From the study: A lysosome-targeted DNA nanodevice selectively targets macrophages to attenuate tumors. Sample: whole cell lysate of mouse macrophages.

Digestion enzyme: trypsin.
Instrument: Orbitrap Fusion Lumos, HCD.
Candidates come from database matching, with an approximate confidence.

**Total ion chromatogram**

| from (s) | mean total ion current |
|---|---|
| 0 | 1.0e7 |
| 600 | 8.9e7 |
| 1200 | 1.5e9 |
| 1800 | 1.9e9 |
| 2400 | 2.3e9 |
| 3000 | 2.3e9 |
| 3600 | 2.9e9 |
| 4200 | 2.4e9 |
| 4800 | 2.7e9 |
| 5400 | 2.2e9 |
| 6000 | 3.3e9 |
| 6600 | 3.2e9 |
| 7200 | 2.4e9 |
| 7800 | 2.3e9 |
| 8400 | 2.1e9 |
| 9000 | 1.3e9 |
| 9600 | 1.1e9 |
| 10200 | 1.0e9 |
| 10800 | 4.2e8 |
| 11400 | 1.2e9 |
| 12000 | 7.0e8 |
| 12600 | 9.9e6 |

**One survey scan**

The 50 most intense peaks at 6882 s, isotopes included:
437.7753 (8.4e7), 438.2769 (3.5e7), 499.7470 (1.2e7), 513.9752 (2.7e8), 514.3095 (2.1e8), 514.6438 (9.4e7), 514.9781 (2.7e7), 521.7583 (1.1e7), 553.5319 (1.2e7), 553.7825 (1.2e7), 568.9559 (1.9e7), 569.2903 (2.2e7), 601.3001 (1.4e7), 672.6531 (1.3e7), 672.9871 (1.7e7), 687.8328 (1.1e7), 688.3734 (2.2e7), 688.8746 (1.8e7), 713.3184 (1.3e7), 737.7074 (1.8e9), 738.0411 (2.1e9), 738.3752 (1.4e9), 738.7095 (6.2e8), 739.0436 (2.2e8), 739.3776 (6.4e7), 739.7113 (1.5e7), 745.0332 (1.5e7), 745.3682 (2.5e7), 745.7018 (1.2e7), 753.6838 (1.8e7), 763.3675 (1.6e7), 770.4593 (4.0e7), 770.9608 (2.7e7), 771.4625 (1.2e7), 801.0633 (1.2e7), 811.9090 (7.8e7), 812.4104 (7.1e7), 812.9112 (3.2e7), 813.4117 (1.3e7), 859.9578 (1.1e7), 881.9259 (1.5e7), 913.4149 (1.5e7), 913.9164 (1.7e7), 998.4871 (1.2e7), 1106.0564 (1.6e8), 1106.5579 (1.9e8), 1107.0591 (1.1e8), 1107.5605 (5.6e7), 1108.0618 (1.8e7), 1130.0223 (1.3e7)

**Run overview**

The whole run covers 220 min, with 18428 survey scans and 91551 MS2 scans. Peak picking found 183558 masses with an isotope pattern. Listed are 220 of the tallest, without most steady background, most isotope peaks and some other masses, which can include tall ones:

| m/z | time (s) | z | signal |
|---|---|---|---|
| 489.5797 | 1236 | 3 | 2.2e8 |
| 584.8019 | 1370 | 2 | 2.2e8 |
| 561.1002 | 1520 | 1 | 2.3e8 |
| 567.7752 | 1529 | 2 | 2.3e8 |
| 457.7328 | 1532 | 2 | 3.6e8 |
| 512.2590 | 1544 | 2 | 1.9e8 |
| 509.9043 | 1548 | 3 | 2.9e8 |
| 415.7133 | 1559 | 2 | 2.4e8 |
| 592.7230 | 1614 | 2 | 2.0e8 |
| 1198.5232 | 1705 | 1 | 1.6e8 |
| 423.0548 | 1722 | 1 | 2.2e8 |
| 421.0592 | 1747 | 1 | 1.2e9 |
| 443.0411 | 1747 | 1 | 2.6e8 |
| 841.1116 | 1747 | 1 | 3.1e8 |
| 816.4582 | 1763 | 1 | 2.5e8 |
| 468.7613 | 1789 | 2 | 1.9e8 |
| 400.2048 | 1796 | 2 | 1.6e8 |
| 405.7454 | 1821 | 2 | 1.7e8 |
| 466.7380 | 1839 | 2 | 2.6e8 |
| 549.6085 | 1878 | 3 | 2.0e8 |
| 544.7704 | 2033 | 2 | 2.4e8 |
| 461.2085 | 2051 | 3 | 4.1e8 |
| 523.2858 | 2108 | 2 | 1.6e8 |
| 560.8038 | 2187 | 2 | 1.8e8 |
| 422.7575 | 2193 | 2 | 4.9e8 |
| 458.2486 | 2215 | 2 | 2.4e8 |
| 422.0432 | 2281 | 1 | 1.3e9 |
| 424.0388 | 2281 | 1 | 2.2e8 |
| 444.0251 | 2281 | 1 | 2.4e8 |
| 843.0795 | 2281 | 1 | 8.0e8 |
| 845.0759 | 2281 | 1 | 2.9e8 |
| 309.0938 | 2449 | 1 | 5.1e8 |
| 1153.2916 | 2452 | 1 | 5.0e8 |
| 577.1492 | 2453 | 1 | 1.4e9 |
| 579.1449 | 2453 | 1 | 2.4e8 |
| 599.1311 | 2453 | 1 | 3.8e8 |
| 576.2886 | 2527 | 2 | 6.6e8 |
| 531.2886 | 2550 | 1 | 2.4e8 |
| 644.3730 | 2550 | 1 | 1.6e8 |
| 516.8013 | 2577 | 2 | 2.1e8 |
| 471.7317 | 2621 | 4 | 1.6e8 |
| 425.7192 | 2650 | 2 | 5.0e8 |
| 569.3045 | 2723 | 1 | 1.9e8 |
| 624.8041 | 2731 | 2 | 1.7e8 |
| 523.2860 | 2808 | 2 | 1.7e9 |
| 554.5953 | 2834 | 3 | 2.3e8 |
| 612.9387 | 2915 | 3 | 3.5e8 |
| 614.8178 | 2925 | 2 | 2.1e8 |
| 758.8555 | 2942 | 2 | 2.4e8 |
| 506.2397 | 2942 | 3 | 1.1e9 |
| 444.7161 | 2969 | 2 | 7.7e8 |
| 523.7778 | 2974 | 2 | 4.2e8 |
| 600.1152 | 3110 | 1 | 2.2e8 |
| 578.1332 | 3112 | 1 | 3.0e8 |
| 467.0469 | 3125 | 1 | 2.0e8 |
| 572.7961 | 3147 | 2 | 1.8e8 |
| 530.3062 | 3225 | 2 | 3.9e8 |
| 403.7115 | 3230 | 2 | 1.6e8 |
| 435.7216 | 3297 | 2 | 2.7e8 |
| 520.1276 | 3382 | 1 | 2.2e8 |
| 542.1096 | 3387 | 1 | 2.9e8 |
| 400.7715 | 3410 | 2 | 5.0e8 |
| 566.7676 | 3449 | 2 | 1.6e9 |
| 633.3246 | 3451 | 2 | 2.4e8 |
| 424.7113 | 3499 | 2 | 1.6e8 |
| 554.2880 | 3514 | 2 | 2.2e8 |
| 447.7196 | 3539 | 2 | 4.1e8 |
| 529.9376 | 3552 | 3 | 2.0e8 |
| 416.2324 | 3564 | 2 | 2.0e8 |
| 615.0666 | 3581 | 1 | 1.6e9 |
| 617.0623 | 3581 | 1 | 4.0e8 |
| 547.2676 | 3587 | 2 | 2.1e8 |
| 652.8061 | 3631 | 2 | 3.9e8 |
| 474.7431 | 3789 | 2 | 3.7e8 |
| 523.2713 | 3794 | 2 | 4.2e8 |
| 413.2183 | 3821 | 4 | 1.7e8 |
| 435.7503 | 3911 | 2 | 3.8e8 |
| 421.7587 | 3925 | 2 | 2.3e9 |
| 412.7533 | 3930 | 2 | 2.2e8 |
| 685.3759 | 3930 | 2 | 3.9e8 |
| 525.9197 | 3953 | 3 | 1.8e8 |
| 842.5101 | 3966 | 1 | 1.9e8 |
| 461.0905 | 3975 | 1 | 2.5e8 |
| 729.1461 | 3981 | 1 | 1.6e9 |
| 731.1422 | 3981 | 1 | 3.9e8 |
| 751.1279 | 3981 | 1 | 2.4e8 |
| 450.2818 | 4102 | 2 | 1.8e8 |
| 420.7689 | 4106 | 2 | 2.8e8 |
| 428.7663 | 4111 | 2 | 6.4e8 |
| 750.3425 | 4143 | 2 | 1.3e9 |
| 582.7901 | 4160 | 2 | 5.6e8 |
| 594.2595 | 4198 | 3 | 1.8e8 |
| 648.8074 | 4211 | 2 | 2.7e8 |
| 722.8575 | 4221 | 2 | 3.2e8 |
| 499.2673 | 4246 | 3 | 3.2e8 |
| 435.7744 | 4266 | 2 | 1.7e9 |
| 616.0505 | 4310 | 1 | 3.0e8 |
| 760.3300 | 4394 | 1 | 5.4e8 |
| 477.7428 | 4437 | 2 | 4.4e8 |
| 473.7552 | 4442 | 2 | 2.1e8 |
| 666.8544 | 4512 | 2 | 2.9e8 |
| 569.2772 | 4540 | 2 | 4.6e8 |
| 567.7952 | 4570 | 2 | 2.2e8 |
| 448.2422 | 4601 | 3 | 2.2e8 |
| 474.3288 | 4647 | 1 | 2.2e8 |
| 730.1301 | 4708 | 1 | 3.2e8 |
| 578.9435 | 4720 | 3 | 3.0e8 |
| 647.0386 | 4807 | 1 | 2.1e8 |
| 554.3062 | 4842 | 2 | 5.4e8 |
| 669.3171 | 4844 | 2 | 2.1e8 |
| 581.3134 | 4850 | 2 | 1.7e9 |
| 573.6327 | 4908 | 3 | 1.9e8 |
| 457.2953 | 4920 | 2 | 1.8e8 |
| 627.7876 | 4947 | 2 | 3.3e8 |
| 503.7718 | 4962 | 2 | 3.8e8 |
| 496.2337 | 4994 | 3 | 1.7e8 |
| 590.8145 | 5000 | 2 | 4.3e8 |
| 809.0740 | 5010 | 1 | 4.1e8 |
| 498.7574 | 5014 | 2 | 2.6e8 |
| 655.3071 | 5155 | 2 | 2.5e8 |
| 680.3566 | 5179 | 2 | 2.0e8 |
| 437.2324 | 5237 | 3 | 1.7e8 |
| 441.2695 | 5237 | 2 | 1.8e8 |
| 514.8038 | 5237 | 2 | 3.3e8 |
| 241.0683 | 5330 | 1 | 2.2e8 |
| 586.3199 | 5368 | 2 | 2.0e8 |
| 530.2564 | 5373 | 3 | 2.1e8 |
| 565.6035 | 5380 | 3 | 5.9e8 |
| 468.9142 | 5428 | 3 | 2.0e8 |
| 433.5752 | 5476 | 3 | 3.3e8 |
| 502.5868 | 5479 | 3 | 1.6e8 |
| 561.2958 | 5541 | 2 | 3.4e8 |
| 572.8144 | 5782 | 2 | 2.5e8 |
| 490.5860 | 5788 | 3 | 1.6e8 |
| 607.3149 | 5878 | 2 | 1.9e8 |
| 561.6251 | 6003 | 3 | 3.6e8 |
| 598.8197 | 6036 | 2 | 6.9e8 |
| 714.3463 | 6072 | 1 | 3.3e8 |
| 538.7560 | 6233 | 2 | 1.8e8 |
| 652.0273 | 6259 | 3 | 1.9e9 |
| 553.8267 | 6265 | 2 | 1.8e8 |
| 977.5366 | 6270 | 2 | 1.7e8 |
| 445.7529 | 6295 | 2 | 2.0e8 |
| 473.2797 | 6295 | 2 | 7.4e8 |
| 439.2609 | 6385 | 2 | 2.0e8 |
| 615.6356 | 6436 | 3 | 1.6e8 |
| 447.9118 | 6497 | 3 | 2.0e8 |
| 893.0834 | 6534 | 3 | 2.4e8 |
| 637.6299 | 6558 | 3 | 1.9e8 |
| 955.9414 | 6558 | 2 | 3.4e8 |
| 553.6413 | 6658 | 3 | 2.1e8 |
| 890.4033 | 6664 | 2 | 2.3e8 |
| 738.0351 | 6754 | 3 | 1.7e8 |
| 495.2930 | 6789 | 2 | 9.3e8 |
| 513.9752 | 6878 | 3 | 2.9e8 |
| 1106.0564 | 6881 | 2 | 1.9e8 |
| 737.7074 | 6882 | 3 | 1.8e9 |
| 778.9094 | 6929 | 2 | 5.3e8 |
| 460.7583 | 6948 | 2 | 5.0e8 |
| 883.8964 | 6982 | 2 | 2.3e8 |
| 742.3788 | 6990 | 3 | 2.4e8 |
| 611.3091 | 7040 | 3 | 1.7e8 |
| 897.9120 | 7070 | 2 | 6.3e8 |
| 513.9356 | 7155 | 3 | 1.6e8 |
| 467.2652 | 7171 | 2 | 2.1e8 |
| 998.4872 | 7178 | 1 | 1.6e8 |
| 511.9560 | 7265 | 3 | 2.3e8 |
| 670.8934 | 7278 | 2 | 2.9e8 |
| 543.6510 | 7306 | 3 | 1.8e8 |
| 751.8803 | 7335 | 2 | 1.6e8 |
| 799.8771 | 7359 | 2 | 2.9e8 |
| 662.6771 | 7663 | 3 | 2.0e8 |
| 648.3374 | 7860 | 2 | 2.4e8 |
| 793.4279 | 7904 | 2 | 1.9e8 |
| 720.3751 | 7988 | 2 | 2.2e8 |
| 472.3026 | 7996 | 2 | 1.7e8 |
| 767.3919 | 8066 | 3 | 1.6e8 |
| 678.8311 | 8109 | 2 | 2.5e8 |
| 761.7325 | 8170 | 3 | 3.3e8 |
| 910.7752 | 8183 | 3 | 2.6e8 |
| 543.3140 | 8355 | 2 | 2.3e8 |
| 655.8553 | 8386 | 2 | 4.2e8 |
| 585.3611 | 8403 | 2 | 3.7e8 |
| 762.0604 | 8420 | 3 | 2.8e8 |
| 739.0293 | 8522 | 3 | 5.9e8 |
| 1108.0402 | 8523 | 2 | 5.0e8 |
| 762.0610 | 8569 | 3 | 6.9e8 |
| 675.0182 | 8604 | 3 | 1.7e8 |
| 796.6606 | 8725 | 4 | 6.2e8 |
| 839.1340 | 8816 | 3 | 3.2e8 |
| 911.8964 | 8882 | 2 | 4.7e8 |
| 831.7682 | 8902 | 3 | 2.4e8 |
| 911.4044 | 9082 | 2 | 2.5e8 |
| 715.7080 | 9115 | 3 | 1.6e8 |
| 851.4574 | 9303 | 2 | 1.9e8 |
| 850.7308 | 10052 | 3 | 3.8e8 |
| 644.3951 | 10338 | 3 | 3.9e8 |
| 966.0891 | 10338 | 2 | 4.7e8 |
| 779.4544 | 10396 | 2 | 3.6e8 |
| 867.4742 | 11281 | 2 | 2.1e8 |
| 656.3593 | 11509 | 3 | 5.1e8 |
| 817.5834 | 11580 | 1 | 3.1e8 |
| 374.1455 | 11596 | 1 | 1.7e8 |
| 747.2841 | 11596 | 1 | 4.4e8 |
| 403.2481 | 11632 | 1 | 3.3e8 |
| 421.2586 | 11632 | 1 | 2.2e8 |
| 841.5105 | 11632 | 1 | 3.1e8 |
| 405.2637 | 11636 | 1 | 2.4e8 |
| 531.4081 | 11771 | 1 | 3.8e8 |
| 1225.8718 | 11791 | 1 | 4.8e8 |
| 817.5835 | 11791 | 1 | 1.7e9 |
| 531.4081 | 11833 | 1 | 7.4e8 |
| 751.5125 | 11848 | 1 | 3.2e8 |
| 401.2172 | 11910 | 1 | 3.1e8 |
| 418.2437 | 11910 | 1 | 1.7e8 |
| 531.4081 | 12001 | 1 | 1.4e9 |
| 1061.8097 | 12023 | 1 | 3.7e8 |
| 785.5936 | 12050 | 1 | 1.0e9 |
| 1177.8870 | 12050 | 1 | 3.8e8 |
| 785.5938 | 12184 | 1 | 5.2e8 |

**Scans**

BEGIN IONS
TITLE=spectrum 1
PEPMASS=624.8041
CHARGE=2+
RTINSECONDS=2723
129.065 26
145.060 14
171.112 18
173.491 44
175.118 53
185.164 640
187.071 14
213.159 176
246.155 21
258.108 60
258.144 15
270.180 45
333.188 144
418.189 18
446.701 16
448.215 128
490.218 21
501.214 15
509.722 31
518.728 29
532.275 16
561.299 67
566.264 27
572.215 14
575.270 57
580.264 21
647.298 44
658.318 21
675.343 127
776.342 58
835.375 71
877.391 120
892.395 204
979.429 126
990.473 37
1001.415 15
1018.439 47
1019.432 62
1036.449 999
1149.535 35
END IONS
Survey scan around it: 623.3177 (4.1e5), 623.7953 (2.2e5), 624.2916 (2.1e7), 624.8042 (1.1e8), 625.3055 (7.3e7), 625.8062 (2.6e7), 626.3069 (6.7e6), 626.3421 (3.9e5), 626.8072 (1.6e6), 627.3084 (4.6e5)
Peptide call: VIGSGC[Carbamidomethyl]NLDSAR (firm, 99%)
Source protein: L-lactate dehydrogenase A chain (Ldha, P06151) (or a close relative)
Labelled peaks: 175.118: y1+, 246.155: y2+, 333.188: y3+, 448.215: y4+, 561.299: y5+, 675.343: y6+, 835.375: y7+, 418.189: y7++, 892.395: y8+, 446.701: y8++, 979.429: y9+, 490.218: y9++, 1036.449: y10+, 518.728: y10++, 1149.535: y11+, 575.270: y11++, 213.159: b2+, 270.180: b3+, 658.318: y6-NH3+, 1018.439: y10-H2O+, 1019.432: y10-NH3+, 509.722: y10-H2O++, 566.264: y11-H2O++, 185.164: a2+, 145.060: internal GS, 171.112: internal IG, 258.144: internal IGS

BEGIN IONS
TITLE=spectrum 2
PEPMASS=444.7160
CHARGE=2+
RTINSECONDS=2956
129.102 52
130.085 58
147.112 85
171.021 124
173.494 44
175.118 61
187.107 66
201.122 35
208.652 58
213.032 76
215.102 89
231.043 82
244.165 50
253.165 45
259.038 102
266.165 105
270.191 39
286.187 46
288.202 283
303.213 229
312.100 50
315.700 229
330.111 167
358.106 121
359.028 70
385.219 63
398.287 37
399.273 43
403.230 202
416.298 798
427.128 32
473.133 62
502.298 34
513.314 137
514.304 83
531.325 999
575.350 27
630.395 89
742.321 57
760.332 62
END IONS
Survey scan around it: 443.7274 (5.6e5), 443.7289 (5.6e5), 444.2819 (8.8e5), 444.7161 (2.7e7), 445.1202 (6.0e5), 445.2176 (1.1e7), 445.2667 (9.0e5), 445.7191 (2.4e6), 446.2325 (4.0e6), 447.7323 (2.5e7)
Peptide call: C[Pyro-carbamidomethyl]DVDIRK (fair, 75%) or something unlisted (speculative, 25%)
Source protein: Actin, cytoplasmic 2 (Actg1, P63260) (or a close relative), if the peptide is right
Labelled peaks: 147.112: y1+, 303.213: y2+, 416.298: y3+, 531.325: y4+, 266.165: y4++, 630.395: y5+, 315.700: y5++, 259.038: b2+, 358.106: b3+, 473.133: b4+, 742.321: b6+, 129.102: y1-H2O+, 130.085: y1-NH3+, 286.187: y2-NH3+, 398.287: y3-H2O+, 399.273: y3-NH3+, 513.314: y4-H2O+, 514.304: y4-NH3+, 231.043: a2+, 330.111: a3+, 187.107: internal DV-CO, 215.102: internal DV, 270.191: internal IR, 385.219: internal DIR

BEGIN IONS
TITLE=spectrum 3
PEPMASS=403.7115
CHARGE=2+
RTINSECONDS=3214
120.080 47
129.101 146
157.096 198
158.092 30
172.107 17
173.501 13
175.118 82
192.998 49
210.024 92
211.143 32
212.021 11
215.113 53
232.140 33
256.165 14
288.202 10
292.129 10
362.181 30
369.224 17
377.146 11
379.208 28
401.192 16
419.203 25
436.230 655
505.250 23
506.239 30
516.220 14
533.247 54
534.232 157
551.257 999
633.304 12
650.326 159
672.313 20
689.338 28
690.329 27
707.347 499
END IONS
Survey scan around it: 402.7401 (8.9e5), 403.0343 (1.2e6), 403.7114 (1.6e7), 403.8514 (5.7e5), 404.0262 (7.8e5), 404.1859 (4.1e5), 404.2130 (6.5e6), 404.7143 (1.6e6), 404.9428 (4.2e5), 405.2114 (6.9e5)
Peptide call: VGVN[Deamidated]GFGR (firm, 99%)
Source protein: Glyceraldehyde-3-phosphate dehydrogenase (Gapdh, P16858)
Labelled peaks: 175.118: y1+, 232.140: y2+, 379.208: y3+, 436.230: y4+, 551.257: y5+, 650.326: y6+, 707.347: y7+, 157.096: b2+, 256.165: b3+, 158.092: y1-NH3+, 215.113: y2-NH3+, 362.181: y3-NH3+, 419.203: y4-NH3+, 534.232: y5-NH3+, 633.304: y6-NH3+, 129.101: a2+, 377.146: internal N[Deamidated]GFG, 120.080: Imm-F

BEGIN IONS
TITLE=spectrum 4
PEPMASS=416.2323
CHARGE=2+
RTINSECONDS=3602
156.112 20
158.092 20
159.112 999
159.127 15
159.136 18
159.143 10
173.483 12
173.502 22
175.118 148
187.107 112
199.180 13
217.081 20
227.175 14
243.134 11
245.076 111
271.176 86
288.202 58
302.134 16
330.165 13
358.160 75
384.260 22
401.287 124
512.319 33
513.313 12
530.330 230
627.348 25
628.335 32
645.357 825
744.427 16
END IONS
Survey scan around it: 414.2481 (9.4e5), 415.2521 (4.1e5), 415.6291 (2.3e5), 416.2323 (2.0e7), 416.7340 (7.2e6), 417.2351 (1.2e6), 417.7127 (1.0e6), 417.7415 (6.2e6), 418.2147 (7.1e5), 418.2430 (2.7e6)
Peptide call: SVDEIIR (firm, 99%)
Source protein: Peroxiredoxin-1 (Prdx1, P35700)
Labelled peaks: 175.118: y1+, 288.202: y2+, 401.287: y3+, 530.330: y4+, 645.357: y5+, 744.427: y6+, 187.107: b2+, 302.134: b3+, 158.092: y1-NH3+, 271.176: y2-NH3+, 384.260: y3-NH3+, 512.319: y4-H2O+, 627.348: y5-H2O+, 628.335: y5-NH3+, 159.112: a2+, 199.180: internal II-CO, 217.081: internal DE-CO, 227.175: internal II, 243.134: internal EI, 245.076: internal DE, 358.160: internal DEI

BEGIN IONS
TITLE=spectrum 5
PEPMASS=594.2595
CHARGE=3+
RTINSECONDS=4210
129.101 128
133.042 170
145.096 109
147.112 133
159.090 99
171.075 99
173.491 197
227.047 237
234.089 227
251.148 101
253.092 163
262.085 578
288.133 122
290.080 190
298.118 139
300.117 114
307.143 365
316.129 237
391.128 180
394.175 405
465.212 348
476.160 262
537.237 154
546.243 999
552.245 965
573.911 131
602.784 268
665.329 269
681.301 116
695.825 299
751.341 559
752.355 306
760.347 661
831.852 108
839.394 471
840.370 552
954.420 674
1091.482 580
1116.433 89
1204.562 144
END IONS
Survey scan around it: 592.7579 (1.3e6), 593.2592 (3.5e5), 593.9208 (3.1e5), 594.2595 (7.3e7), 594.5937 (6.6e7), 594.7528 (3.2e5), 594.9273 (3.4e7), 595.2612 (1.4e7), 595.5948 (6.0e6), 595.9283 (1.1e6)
Peptide call: TC[Carbamidomethyl]EWIHDSSLSASC[Carbamidomethyl]K (firm, 99%)
Source protein: Prosaposin (Psap, Q61207)
Labelled peaks: 147.112: y1+, 307.143: y2+, 394.175: y3+, 465.212: y4+, 552.245: y5+, 665.329: y6+, 752.355: y7+, 839.394: y8+, 954.420: y9+, 1091.482: y10+, 546.243: y10++, 1204.562: y11+, 602.784: y11++, 695.825: y12++, 760.347: y13++, 262.085: b2+, 391.128: b3+, 1116.433: b9+, 129.101: y1-H2O+, 537.237: y10-H2O++, 751.341: y13-H2O++, 831.852: y14-NH3++, 234.089: a2+, 251.148: internal IH, 253.092: internal HD, 288.133: internal EW-CO, 290.080: internal C[Carbamidomethyl]E, 298.118: internal EW-H2O, 316.129: internal EW, 476.160: internal C[Carbamidomethyl]EW, 133.042: Imm-C(cam), 159.090: Imm-W

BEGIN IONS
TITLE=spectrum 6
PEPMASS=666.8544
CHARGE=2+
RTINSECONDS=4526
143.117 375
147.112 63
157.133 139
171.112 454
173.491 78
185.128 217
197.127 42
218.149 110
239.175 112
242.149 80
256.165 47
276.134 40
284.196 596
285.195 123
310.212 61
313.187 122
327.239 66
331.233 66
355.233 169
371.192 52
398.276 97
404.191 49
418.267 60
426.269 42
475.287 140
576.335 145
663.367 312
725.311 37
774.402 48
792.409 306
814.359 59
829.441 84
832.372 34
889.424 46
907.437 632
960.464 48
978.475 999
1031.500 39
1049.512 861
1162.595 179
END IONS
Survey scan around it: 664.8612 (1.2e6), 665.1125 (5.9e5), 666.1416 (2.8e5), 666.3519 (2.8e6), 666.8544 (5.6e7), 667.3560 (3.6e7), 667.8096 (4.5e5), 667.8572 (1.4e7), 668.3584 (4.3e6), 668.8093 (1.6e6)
Peptide call: GILAADESTGSIAK (firm, 99%)
Source protein: Fructose-bisphosphate aldolase A (Aldoa, P05064)
Labelled peaks: 147.112: y1+, 218.149: y2+, 331.233: y3+, 418.267: y4+, 475.287: y5+, 576.335: y6+, 663.367: y7+, 792.409: y8+, 907.437: y9+, 978.475: y10+, 1049.512: y11+, 1162.595: y12+, 171.112: b2+, 284.196: b3+, 355.233: b4+, 426.269: b5+, 774.402: y8-H2O+, 889.424: y9-H2O+, 960.464: y10-H2O+, 1031.500: y11-H2O+, 143.117: a2+, 327.239: a4+, 398.276: a5+, 157.133: internal LA-CO, 185.128: internal LA, 256.165: internal LAA, 371.192: internal LAAD

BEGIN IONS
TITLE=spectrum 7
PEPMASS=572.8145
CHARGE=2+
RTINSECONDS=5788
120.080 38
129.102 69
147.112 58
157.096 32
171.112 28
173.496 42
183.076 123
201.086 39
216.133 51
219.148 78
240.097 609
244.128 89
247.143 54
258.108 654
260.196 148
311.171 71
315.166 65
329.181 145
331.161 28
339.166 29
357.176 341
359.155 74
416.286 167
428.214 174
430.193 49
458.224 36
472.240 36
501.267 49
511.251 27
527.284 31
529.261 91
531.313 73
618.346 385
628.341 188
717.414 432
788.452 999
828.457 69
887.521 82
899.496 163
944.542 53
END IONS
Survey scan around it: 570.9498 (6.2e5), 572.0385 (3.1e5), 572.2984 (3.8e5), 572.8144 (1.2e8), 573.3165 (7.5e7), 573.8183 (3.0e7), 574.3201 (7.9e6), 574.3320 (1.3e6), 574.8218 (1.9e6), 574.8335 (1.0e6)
Peptide call: [Acetyl]-ASGVAVSDGVIK (firm, 99%)
Source protein: Cofilin-1 (Cfl1, P18760)
Labelled peaks: 147.112: y1+, 260.196: y2+, 416.286: y4+, 531.313: y5+, 618.346: y6+, 717.414: y7+, 788.452: y8+, 887.521: y9+, 944.542: y10+, 201.086: b2+, 258.108: b3+, 357.176: b4+, 428.214: b5+, 527.284: b6+, 129.102: y1-H2O+, 183.076: b2-H2O+, 240.097: b3-H2O+, 339.166: b4-H2O+, 329.181: a4+, 157.096: internal GV, 171.112: internal VA, 244.128: internal SGV, 315.166: internal SGVA, 359.155: internal VSDG

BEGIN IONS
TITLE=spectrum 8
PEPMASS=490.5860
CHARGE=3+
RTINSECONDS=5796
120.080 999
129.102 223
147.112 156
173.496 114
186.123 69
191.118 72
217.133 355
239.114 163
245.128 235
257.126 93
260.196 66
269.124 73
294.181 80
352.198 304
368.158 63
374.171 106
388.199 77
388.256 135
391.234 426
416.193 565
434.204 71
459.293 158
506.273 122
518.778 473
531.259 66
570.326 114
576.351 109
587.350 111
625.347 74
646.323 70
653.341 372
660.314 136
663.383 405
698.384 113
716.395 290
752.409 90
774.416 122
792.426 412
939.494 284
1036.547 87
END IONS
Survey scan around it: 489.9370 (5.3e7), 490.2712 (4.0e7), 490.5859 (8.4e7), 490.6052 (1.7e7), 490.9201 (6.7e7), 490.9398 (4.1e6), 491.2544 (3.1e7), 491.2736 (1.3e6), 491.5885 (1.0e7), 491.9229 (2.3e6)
Peptide call: QSAFPFESGKPFK (firm, 99%)
Source protein: Galectin-3 (Lgals3, P16110)
Labelled peaks: 147.112: y1+, 294.181: y2+, 391.234: y3+, 576.351: y5+, 663.383: y6+, 792.426: y7+, 939.494: y8+, 1036.547: y9+, 518.778: y9++, 434.204: b4+, 531.259: b5+, 129.102: y1-H2O+, 774.416: y7-H2O+, 269.124: b3-H2O+, 416.193: b4-H2O+, 660.314: b6-H2O+, 186.123: internal GK, 217.133: internal FP-CO, 245.128: internal FP, 374.171: internal PFE, 646.323: internal PFESGK, 120.080: Imm-F
Likely interfering peptide: THLPGFVEQAGALK [z=3] - 239.114: b2+, 260.196: y2+, 352.198: b3+, 388.256: y4+, 459.293: y5+, 506.273: b5+, 587.350: y6+, 653.341: b6+, 716.395: y7+, 752.409: b7+

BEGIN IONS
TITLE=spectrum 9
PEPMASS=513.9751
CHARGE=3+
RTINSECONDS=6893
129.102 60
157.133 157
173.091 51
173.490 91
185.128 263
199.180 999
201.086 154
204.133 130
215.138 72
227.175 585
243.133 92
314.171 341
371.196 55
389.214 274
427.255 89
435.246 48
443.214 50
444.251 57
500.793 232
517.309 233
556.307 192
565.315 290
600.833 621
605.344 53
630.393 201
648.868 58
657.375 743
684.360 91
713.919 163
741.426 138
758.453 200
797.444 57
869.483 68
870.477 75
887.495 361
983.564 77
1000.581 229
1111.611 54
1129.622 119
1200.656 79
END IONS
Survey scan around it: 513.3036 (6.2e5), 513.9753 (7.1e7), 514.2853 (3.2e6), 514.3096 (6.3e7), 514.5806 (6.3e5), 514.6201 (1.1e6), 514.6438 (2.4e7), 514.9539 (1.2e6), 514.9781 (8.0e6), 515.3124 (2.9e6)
Peptide call: ILLAELEQLKGQGK (firm, 99%)
Source protein: Vimentin (Vim, P20152)
Labelled peaks: 204.133: y2+, 389.214: y4+, 517.309: y5+, 630.393: y6+, 758.453: y7+, 887.495: y8+, 444.251: y8++, 1000.581: y9+, 500.793: y9++, 1129.622: y10+, 565.315: y10++, 1200.656: y11+, 600.833: y11++, 657.375: y12++, 713.919: y13++, 227.175: b2+, 129.102: y1-H2O+, 741.426: y7-NH3+, 869.483: y8-H2O+, 435.246: y8-H2O++, 1111.611: y10-H2O+, 556.307: y10-H2O++, 648.868: y12-NH3++, 199.180: a2+, 157.133: internal LA-CO, 173.091: internal AE-CO, 185.128: internal LA, 201.086: internal AE, 215.138: internal EL-CO, 243.133: internal EL, 314.171: internal LAE, 371.196: internal LEQ, 427.255: internal LLAE, 443.214: internal AELE

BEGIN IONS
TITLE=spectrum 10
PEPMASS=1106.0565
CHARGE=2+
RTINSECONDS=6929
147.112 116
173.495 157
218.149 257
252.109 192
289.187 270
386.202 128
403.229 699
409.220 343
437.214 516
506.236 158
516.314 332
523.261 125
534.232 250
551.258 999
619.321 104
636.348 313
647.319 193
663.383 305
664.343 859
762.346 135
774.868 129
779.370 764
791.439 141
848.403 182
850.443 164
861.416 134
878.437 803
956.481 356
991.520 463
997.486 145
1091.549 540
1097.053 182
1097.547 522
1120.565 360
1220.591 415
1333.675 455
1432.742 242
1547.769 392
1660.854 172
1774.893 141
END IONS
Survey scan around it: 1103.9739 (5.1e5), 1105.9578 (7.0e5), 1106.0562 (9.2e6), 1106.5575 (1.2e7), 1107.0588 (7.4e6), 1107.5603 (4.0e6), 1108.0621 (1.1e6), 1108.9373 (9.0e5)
Peptide call: LGEHNIDVLEGNEQFINAAK (firm, 99%)
Source protein: Trypsin (P00761, Sus scrofa), a common contaminant
Labelled peaks: 147.112: y1+, 218.149: y2+, 289.187: y3+, 403.229: y4+, 516.314: y5+, 663.383: y6+, 791.439: y7+, 1091.549: y10+, 1220.591: y11+, 1333.675: y12+, 1432.742: y13+, 1547.769: y14+, 1660.854: y15+, 1774.893: y16+, 956.481: y17++, 437.214: b4+, 551.258: b5+, 664.343: b6+, 779.370: b7+, 878.437: b8+, 991.520: b9+, 1120.565: b10+, 774.868: b14++, 848.403: b15++, 997.486: b18++, 386.202: y4-NH3+, 534.232: b5-NH3+, 647.319: b6-NH3+, 762.346: b7-NH3+, 861.416: b8-NH3+, 409.220: a4+, 523.261: a5+, 636.348: a6+, 850.443: a8+, 1097.053: parent-H2O++, 1097.547: parent-NH3++, 252.109: internal HN

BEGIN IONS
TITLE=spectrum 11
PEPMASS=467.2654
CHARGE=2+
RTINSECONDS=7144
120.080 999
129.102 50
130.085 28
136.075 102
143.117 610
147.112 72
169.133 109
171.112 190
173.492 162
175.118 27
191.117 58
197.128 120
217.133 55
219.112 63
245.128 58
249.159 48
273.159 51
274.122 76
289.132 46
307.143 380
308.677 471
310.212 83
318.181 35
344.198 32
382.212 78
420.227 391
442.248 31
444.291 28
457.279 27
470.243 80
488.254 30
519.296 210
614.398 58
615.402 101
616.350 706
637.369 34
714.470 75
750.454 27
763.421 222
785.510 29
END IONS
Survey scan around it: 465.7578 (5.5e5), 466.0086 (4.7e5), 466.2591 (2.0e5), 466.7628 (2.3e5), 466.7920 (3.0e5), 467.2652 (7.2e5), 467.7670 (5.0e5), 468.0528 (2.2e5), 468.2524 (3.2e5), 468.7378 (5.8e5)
Peptide call: GIFPVLC[Carbamidomethyl]K (firm, 99%)
Source protein: Pyruvate kinase PKM (Pkm, P52480)
Labelled peaks: 147.112: y1+, 307.143: y2+, 420.227: y3+, 519.296: y4+, 616.350: y5+, 308.677: y5++, 763.421: y6+, 382.212: y6++, 171.112: b2+, 318.181: b3+, 129.102: y1-H2O+, 130.085: y1-NH3+, 289.132: y2-H2O+, 143.117: a2+, 169.133: internal PV-CO, 197.128: internal PV, 217.133: internal FP-CO, 245.128: internal FP, 274.122: internal LC[Carbamidomethyl], 310.212: internal PVL, 344.198: internal FPV, 457.279: internal IFPV, 470.243: internal PVLC[Carbamidomethyl], 120.080: Imm-F

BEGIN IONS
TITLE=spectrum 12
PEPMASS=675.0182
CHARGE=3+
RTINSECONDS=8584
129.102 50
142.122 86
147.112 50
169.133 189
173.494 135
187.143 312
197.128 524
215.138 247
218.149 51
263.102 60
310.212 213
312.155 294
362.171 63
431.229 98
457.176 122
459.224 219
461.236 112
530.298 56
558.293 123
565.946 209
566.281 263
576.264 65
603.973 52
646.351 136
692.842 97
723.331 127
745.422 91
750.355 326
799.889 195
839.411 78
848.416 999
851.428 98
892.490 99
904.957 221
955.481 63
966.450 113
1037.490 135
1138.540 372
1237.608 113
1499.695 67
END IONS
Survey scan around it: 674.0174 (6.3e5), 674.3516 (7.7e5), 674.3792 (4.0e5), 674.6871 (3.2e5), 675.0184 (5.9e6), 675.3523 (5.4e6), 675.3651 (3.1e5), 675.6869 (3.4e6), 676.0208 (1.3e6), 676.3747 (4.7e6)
Peptide call: ITLPVDFVTADKFDENAK (firm, 99%)
Source protein: Phosphoglycerate kinase 1 (Pgk1, P09411)
Labelled peaks: 147.112: y1+, 218.149: y2+, 461.236: y4+, 576.264: y5+, 723.331: y6+, 362.171: y6++, 851.428: y7+, 966.450: y8+, 1037.490: y9+, 1138.540: y10+, 1237.608: y11+, 692.842: y12++, 1499.695: y13+, 750.355: y13++, 799.889: y14++, 848.416: y15++, 565.946: y15+++, 904.957: y16++, 955.481: y17++, 215.138: b2+, 129.102: y1-H2O+, 839.411: y15-H2O++, 197.128: b2-H2O+, 310.212: b3-H2O+, 187.143: a2+, 263.102: internal DF, 312.155: internal PVD, 459.224: internal PVDF, 558.293: internal PVDFV, 566.281: y15+++ isotope

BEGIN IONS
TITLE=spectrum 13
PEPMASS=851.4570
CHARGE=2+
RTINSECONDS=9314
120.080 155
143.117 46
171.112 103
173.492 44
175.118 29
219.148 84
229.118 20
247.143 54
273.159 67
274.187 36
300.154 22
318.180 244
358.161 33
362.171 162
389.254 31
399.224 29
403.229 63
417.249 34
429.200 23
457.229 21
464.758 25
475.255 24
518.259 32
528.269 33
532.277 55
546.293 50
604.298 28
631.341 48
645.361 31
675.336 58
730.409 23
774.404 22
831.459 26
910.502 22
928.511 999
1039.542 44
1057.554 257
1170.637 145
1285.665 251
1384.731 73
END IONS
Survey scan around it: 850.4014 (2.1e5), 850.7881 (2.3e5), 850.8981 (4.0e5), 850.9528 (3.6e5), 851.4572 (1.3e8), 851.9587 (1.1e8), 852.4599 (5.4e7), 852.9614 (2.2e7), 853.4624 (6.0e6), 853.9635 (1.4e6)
Peptide call: AVFVDLEPTVIDEVR (firm, 99%)
Source protein: Tubulin alpha-1B chain (Tuba1b, P05213) (or a close relative)
Labelled peaks: 175.118: y1+, 274.187: y2+, 403.229: y3+, 518.259: y4+, 631.341: y5+, 730.409: y6+, 831.459: y7+, 928.511: y8+, 464.758: y8++, 1057.554: y9+, 1170.637: y10+, 1285.665: y11+, 1384.731: y12+, 171.112: b2+, 318.180: b3+, 417.249: b4+, 532.277: b5+, 645.361: b6+, 774.404: b7+, 910.502: y8-H2O+, 1039.542: y9-H2O+, 143.117: a2+, 389.254: a4+, 219.148: internal VF-CO, 229.118: internal DL, 247.143: internal VF, 358.161: internal DLE, 362.171: internal FVD, 457.229: internal VDLE, 475.255: internal FVDL, 120.080: Imm-F

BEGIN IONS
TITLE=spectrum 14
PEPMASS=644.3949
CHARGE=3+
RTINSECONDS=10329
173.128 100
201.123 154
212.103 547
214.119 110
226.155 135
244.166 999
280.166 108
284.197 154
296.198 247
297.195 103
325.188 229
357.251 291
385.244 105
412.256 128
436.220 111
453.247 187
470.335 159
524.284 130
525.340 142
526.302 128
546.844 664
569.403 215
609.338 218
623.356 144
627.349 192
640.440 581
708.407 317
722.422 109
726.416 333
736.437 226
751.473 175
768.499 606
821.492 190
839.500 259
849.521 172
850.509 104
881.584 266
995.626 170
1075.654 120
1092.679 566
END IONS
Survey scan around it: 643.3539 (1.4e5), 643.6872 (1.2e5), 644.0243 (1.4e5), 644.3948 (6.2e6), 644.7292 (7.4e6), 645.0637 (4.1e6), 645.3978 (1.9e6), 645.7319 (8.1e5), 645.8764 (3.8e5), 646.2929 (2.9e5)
Peptide call: VTIAQGGVLPNIQAVLLPK (firm, 99%)
Source protein: Histone H2AX (H2ax, P27661) (or a close relative)
Labelled peaks: 244.166: y2+, 357.251: y3+, 470.335: y4+, 569.403: y5+, 640.440: y6+, 768.499: y7+, 881.584: y8+, 995.626: y9+, 1092.679: y10+, 546.844: y10++, 201.123: b2+, 385.244: b4+, 627.349: b7+, 726.416: b8+, 839.500: b9+, 226.155: y2-H2O+, 751.473: y7-NH3+, 1075.654: y10-NH3+, 296.198: b3-H2O+, 609.338: b7-H2O+, 708.407: b8-H2O+, 821.492: b9-H2O+, 173.128: a2+, 212.103: internal PN, 214.119: internal GGV, 284.197: internal AVL, 325.188: internal LPN, 412.256: internal IQAV, 453.247: internal PNIQ, 524.284: internal PNIQA, 623.356: internal PNIQAV

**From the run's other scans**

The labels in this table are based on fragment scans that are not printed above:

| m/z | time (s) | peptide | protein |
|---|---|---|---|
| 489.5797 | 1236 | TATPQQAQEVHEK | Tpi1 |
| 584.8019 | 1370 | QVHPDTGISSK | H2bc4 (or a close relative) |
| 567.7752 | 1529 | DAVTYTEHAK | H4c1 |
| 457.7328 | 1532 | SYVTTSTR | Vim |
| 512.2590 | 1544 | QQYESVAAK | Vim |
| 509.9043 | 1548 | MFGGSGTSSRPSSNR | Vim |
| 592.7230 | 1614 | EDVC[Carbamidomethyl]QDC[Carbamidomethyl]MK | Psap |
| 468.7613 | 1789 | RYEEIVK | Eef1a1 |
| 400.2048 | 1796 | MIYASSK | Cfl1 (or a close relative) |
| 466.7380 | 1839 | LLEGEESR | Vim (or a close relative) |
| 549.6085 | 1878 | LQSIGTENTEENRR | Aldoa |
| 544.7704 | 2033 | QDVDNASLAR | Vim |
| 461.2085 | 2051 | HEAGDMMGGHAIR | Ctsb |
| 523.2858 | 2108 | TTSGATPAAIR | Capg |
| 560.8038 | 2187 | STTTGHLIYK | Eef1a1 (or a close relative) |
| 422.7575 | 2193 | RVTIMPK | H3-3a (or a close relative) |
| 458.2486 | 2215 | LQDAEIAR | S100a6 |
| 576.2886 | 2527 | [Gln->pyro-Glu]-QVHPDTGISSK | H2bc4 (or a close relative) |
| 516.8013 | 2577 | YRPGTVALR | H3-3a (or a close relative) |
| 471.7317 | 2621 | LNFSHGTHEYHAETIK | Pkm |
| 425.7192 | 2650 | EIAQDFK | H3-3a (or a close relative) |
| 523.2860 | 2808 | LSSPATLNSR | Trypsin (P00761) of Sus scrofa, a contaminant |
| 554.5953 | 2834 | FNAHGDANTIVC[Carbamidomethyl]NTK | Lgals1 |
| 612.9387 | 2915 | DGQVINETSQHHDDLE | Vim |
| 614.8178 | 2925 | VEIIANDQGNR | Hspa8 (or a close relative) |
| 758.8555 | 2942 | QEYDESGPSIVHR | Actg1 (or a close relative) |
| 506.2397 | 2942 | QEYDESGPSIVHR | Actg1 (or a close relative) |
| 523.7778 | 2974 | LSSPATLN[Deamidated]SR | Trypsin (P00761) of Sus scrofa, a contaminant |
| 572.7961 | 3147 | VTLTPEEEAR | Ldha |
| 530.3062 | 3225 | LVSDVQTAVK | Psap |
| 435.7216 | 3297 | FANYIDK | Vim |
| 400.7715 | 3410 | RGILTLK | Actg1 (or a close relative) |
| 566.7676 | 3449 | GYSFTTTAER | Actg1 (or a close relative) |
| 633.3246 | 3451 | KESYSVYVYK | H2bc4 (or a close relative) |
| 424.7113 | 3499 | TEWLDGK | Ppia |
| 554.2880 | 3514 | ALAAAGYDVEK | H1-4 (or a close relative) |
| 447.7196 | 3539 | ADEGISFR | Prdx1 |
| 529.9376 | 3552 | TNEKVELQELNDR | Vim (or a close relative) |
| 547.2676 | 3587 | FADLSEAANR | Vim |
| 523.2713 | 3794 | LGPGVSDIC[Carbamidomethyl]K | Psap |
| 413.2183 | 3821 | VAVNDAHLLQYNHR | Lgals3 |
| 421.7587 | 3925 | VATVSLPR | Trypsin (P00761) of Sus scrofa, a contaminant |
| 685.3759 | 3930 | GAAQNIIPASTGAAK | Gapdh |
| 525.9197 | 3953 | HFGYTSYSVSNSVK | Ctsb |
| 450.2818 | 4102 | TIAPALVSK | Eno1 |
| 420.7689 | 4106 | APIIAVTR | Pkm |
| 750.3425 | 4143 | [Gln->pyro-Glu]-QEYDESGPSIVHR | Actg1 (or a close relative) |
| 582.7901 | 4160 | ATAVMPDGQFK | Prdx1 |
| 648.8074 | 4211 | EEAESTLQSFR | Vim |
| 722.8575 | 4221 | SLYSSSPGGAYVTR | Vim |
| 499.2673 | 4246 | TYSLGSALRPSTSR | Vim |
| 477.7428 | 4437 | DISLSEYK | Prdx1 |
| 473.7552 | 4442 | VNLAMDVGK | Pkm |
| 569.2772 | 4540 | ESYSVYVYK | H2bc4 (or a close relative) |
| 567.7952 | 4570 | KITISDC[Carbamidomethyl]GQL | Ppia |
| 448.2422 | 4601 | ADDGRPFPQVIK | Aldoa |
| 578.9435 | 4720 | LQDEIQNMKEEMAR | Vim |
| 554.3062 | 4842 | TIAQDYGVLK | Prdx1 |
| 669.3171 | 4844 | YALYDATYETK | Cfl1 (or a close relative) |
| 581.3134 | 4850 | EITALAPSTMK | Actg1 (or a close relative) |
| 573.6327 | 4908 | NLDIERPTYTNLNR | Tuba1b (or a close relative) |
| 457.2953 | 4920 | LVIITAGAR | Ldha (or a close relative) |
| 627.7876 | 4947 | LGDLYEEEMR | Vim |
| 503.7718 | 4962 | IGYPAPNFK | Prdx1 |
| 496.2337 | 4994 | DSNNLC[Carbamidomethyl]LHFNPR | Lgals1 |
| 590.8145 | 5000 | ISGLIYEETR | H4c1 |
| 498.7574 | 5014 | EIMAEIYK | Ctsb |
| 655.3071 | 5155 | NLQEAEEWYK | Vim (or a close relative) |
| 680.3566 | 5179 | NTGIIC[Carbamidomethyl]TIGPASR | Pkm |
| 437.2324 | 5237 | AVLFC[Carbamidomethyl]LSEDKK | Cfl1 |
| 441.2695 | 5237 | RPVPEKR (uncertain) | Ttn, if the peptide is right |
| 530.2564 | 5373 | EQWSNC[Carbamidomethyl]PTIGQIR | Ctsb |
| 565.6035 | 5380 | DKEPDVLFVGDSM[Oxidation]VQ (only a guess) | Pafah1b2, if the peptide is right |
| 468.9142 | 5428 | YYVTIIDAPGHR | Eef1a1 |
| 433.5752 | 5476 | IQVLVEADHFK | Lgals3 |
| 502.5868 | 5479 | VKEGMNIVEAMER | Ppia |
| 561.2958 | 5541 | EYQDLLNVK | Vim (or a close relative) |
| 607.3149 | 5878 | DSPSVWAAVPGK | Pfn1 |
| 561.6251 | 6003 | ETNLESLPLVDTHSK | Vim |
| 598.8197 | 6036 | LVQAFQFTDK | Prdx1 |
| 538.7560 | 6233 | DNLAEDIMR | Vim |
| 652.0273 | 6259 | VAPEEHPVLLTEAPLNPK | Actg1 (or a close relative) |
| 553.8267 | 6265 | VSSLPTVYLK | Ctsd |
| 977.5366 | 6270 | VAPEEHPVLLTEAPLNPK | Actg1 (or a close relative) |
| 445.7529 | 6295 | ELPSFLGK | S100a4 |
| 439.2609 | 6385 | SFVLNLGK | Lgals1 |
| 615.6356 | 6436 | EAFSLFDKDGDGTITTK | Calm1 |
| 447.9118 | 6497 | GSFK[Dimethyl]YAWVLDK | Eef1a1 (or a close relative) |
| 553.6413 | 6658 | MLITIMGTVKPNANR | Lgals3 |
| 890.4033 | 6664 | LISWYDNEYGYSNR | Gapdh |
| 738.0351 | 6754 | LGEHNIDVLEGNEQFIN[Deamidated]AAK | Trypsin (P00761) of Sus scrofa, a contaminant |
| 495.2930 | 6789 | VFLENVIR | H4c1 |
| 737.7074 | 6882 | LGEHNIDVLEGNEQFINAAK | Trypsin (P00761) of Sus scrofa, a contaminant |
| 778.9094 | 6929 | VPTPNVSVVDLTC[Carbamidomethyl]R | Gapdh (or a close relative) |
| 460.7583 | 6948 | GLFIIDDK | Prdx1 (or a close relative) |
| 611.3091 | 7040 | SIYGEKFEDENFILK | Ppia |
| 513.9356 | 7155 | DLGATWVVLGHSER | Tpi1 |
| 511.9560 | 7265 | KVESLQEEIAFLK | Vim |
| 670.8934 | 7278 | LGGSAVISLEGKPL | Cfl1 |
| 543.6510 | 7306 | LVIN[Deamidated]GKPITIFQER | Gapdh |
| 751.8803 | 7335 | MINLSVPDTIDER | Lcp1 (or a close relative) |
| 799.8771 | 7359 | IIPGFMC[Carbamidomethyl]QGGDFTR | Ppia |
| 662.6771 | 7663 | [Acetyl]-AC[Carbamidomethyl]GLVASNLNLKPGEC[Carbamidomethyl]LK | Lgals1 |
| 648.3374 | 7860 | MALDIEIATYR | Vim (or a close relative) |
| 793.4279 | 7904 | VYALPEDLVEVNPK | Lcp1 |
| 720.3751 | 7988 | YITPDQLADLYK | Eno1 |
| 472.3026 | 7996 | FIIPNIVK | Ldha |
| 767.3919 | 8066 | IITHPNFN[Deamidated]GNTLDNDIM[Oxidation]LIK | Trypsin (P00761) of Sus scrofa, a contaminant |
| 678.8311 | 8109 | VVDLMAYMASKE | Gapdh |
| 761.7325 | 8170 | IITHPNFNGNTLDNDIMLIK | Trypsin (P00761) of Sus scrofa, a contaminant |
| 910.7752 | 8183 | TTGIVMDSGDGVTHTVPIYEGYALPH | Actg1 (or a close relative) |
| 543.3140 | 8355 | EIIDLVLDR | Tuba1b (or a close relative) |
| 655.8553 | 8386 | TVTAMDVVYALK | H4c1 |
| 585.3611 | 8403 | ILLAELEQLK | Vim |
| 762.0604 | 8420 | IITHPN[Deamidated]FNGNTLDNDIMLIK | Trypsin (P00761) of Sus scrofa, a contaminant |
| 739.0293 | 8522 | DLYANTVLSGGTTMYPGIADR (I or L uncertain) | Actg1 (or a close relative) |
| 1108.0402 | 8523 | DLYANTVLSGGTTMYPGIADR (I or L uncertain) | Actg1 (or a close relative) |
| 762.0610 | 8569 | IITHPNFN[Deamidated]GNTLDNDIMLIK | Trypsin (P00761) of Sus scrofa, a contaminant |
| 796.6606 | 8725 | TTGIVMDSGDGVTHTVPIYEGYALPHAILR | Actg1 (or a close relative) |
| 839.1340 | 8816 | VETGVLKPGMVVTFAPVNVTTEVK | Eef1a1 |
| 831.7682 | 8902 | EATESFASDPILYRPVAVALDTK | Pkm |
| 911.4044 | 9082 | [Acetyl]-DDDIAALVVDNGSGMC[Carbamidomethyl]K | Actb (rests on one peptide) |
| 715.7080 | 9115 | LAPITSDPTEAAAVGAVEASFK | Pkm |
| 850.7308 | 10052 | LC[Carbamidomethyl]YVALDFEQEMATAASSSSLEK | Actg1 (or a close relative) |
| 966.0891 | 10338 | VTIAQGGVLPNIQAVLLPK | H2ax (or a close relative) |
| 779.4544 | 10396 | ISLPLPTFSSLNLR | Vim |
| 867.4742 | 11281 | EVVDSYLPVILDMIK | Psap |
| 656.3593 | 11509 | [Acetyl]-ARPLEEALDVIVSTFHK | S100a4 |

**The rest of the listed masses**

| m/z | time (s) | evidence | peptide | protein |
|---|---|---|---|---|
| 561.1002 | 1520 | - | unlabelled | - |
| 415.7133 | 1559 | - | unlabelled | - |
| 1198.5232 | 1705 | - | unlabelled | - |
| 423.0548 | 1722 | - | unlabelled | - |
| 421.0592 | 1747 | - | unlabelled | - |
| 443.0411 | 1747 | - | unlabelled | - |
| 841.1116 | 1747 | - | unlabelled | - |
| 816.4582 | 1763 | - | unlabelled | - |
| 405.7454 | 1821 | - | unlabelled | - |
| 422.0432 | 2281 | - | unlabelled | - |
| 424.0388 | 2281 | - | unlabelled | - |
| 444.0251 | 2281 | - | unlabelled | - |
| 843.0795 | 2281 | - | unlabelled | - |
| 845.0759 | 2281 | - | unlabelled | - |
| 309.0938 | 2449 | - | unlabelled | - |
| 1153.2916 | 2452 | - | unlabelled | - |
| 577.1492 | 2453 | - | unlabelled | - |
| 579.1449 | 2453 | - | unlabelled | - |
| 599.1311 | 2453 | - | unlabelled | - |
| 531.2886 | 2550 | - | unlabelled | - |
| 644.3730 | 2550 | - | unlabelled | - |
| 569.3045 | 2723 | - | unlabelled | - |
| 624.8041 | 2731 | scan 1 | VIGSGC[Carbamidomethyl]NLDSAR | Ldha (or a close relative) |
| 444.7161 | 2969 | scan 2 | C[Pyro-carbamidomethyl]DVDIRK (uncertain) | Actg1 (or a close relative), if the peptide is right |
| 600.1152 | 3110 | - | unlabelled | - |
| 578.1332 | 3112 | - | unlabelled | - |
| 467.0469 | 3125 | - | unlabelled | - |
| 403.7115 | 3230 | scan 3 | VGVN[Deamidated]GFGR | Gapdh |
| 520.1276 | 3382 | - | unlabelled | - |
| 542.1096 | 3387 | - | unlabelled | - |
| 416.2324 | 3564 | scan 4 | SVDEIIR | Prdx1 |
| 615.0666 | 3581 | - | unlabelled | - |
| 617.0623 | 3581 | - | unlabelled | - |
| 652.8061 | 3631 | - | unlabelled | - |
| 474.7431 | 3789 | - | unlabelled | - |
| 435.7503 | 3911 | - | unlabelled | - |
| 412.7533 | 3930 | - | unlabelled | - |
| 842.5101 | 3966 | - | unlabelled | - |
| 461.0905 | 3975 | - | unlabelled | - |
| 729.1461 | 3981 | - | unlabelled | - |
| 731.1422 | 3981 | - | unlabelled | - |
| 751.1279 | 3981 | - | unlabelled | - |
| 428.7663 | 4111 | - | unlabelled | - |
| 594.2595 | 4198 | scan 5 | TC[Carbamidomethyl]EWIHDSSLSASC[Carbamidomethyl]K | Psap |
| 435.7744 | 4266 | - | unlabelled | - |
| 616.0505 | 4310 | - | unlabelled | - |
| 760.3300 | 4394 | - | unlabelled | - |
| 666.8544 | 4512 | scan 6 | GILAADESTGSIAK | Aldoa |
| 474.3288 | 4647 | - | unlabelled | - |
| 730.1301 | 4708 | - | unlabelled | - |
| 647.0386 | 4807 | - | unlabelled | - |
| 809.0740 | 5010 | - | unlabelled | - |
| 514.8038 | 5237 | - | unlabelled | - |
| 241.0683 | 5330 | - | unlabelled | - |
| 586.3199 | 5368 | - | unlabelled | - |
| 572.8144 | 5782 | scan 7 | [Acetyl]-ASGVAVSDGVIK | Cfl1 |
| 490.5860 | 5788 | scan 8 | QSAFPFESGKPFK | Lgals3 |
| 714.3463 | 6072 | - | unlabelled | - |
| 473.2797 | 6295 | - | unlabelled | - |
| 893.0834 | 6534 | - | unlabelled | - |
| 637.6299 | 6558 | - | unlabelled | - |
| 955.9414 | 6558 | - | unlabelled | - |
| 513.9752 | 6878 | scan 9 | ILLAELEQLKGQGK | Vim |
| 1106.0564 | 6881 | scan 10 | LGEHNIDVLEGNEQFINAAK | Trypsin (P00761) of Sus scrofa, a contaminant |
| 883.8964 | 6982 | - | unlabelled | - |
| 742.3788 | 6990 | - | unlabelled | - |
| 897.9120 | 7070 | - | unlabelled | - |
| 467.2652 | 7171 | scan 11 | GIFPVLC[Carbamidomethyl]K | Pkm |
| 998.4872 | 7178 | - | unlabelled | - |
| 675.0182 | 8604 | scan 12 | ITLPVDFVTADKFDENAK | Pgk1 |
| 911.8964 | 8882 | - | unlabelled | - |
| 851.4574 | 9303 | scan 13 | AVFVDLEPTVIDEVR | Tuba1b (or a close relative) |
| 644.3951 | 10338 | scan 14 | VTIAQGGVLPNIQAVLLPK | H2ax (or a close relative) |
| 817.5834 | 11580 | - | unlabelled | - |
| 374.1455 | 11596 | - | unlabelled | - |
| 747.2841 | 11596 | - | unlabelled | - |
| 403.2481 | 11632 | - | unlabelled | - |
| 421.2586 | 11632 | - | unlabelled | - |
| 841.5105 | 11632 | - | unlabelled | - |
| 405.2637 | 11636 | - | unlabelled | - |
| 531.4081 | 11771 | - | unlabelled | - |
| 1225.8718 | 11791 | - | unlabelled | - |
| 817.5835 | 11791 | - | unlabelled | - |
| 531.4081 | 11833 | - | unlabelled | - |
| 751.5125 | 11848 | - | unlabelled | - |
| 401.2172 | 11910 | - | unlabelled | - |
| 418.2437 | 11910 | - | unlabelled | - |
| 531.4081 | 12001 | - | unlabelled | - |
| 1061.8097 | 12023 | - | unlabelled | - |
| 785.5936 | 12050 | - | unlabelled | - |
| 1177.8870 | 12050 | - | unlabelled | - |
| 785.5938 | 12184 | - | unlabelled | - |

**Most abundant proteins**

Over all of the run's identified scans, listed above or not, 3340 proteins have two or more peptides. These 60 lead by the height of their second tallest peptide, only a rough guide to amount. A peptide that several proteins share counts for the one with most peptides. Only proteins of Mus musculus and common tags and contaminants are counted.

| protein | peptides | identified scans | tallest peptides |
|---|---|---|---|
| Actin, cytoplasmic 2 (Actg1, P63260) | 104 | 832 | 2.0e9 1.9e9 1.9e9 |
| Trypsin (P00761, Sus scrofa), a common contaminant | 26 | 161 | 2.3e9 1.8e9 1.7e9 |
| Histone H4 (H4c1, P62806) | 32 | 97 | 9.3e8 6.7e8 4.3e8 |
| Histone H2B type 1-C/E/G (H2bc4, Q6ZWY9) (or a close relative) | 14 | 87 | 1.4e9 6.6e8 4.6e8 |
| Histone H2AX (H2ax, P27661) (or a close relative) | 24 | 51 | 7.1e8 5.9e8 4.7e8 |
| Peroxiredoxin-1 (Prdx1, P35700) | 25 | 133 | 6.9e8 5.8e8 5.6e8 |
| Histone H3.3 (H3-3a, P84244) (or a close relative) | 16 | 32 | 5.0e8 4.9e8 4.4e8 |
| Glyceraldehyde-3-phosphate dehydrogenase (Gapdh, P16858) | 39 | 288 | 5.3e8 3.9e8 2.5e8 |
| Prosaposin (Psap, Q61207) | 45 | 180 | 4.2e8 3.9e8 2.1e8 |
| Vimentin (Vim, P20152) | 86 | 382 | 3.7e8 3.6e8 3.6e8 |
| Elongation factor 1-alpha 1 (Eef1a1, P10126) | 43 | 171 | 4.1e8 3.2e8 2.2e8 |
| Pyruvate kinase PKM (Pkm, P52480) | 65 | 259 | 3.0e8 2.8e8 2.4e8 |
| Cathepsin B (Ctsb, P10605) | 36 | 142 | 4.1e8 2.6e8 2.4e8 |
| Cofilin-1 (Cfl1, P18760) | 24 | 68 | 2.9e8 2.5e8 2.1e8 |
| Peptidyl-prolyl cis-trans isomerase A (Ppia, P17742) | 17 | 115 | 2.9e8 2.4e8 2.2e8 |
| Thymosin beta-4 (Tmsb4x, P20065) | 11 | 29 | 2.9e8 2.4e8 2.3e8 |
| Fructose-bisphosphate aldolase A (Aldoa, P05064) | 49 | 184 | 2.9e8 2.2e8 2.2e8 |
| Heat shock cognate 71 kDa protein (Hspa8, P63017) | 61 | 208 | 3.0e8 2.1e8 2.0e8 |
| Galectin-3 (Lgals3, P16110) | 17 | 129 | 3.3e8 2.1e8 1.7e8 |
| Galectin-1 (Lgals1, P16045) | 15 | 79 | 2.3e8 2.0e8 2.0e8 |
| Protein S100-A4 (S100a4, P07091) | 7 | 19 | 5.1e8 2.0e8 1.5e8 |
| Plastin-2 (Lcp1, Q61233) | 61 | 245 | 1.9e8 1.9e8 1.6e8 |
| Tubulin alpha-1B chain (Tuba1b, P05213) (or a close relative) | 34 | 136 | 2.3e8 1.9e8 1.9e8 |
| Profilin-1 (Pfn1, P62962) | 17 | 93 | 2.6e8 1.9e8 1.4e8 |
| Alpha-enolase (Eno1, P17182) | 43 | 196 | 2.2e8 1.8e8 1.7e8 |
| L-lactate dehydrogenase A chain (Ldha, P06151) | 30 | 105 | 1.8e8 1.8e8 1.7e8 |
| Triosephosphate isomerase (Tpi1, P17751) | 20 | 64 | 2.2e8 1.6e8 1.4e8 |
| Tubulin beta-5 chain (Tubb5, P99024) | 38 | 190 | 1.5e8 1.4e8 1.4e8 |
| Macrophage-capping protein (Capg, Q99LB4) | 23 | 77 | 1.6e8 1.4e8 1.0e8 |
| Heat shock protein HSP 90-beta (Hsp90ab1, P11499) | 60 | 165 | 1.4e8 1.3e8 1.2e8 |
| Phosphoglycerate kinase 1 (Pgk1, P09411) | 40 | 133 | 1.7e8 1.3e8 1.2e8 |
| Calreticulin (Calr, P14211) | 31 | 95 | 1.4e8 1.3e8 1.3e8 |
| Calmodulin-1 (Calm1, P0DP26) | 12 | 50 | 1.6e8 1.3e8 1.1e8 |
| Endoplasmic reticulum chaperone BiP (Hspa5, P20029) | 43 | 159 | 1.3e8 1.2e8 1.2e8 |
| Annexin A5 (Anxa5, P48036) | 29 | 74 | 1.3e8 1.2e8 1.1e8 |
| Protein S100-A6 (S100a6, P14069) | 3 | 6 | 2.4e8 1.2e8 6.4e5 |
| Cathepsin D (Ctsd, P18242) | 35 | 123 | 1.8e8 1.1e8 7.2e7 |
| Phosphoglycerate mutase 1 (Pgam1, Q9DBJ1) | 22 | 76 | 1.3e8 1.1e8 7.3e7 |
| Nucleoside diphosphate kinase A (Nme1, P15532) | 17 | 44 | 1.2e8 1.1e8 5.8e7 |
| Histone H1.4 (H1-4, P43274) | 10 | 24 | 2.2e8 9.8e7 9.7e7 |
| Transgelin-2 (Tagln2, Q9WVA4) | 18 | 63 | 1.0e8 9.7e7 9.5e7 |
| Thioredoxin (Txn, P10639) | 10 | 43 | 1.4e8 9.7e7 5.3e7 |
| Cathepsin Z (Ctsz, Q9WUU7) | 12 | 39 | 9.8e7 9.6e7 6.6e7 |
| Endoplasmin (Hsp90b1, P08113) | 50 | 133 | 1.0e8 9.5e7 9.0e7 |
| Protein disulfide-isomerase A3 (Pdia3, P27773) | 47 | 118 | 1.0e8 9.5e7 8.8e7 |
| Annexin A2 (Anxa2, P07356) | 34 | 79 | 9.7e7 9.5e7 8.7e7 |
| Annexin A1 (Anxa1, P10107) | 35 | 97 | 1.1e8 9.4e7 6.2e7 |
| Aldo-keto reductase family 1 member A1 (Akr1a1, Q9JII6) | 24 | 56 | 9.9e7 9.4e7 5.4e7 |
| Coactosin-like protein (Cotl1, Q9CQI6) | 13 | 25 | 9.7e7 9.4e7 5.6e7 |
| Cytosolic non-specific dipeptidase (Cndp2, Q9D1A2) | 32 | 101 | 9.7e7 9.3e7 8.0e7 |
| Prothymosin alpha (Ptma, P26350) | 12 | 32 | 1.3e8 9.3e7 3.6e7 |
| AHNAK nucleoprotein (Ahnak, E9Q616) | 262 | 405 | 1.3e8 9.1e7 9.1e7 |
| Cis-aconitate decarboxylase (Acod1, P54987) | 34 | 86 | 1.1e8 8.2e7 7.7e7 |
| Purine nucleoside phosphorylase (Pnp, P23492) | 24 | 86 | 9.5e7 8.0e7 6.8e7 |
| Ras-related protein Rab-1A (Rab1a, P62821) | 18 | 37 | 1.5e8 8.0e7 7.1e7 |
| ATP synthase F(1) complex catalytic subunit beta, mitochondrial (Atp5f1b, P56480) | 27 | 104 | 7.7e7 7.7e7 6.9e7 |
| Macrophage migration inhibitory factor (Mif, P34884) | 4 | 13 | 1.2e8 7.7e7 3.6e7 |
| Moesin (Msn, P26041) | 56 | 151 | 7.7e7 7.6e7 7.4e7 |
| 14-3-3 protein eta (Ywhah, P68510) | 16 | 36 | 1.5e8 7.6e7 3.7e7 |
| SH3 domain-binding glutamic acid-rich-like protein 3 (Sh3bgrl3, Q91VW3) | 5 | 13 | 1.3e8 7.6e7 7.6e6 |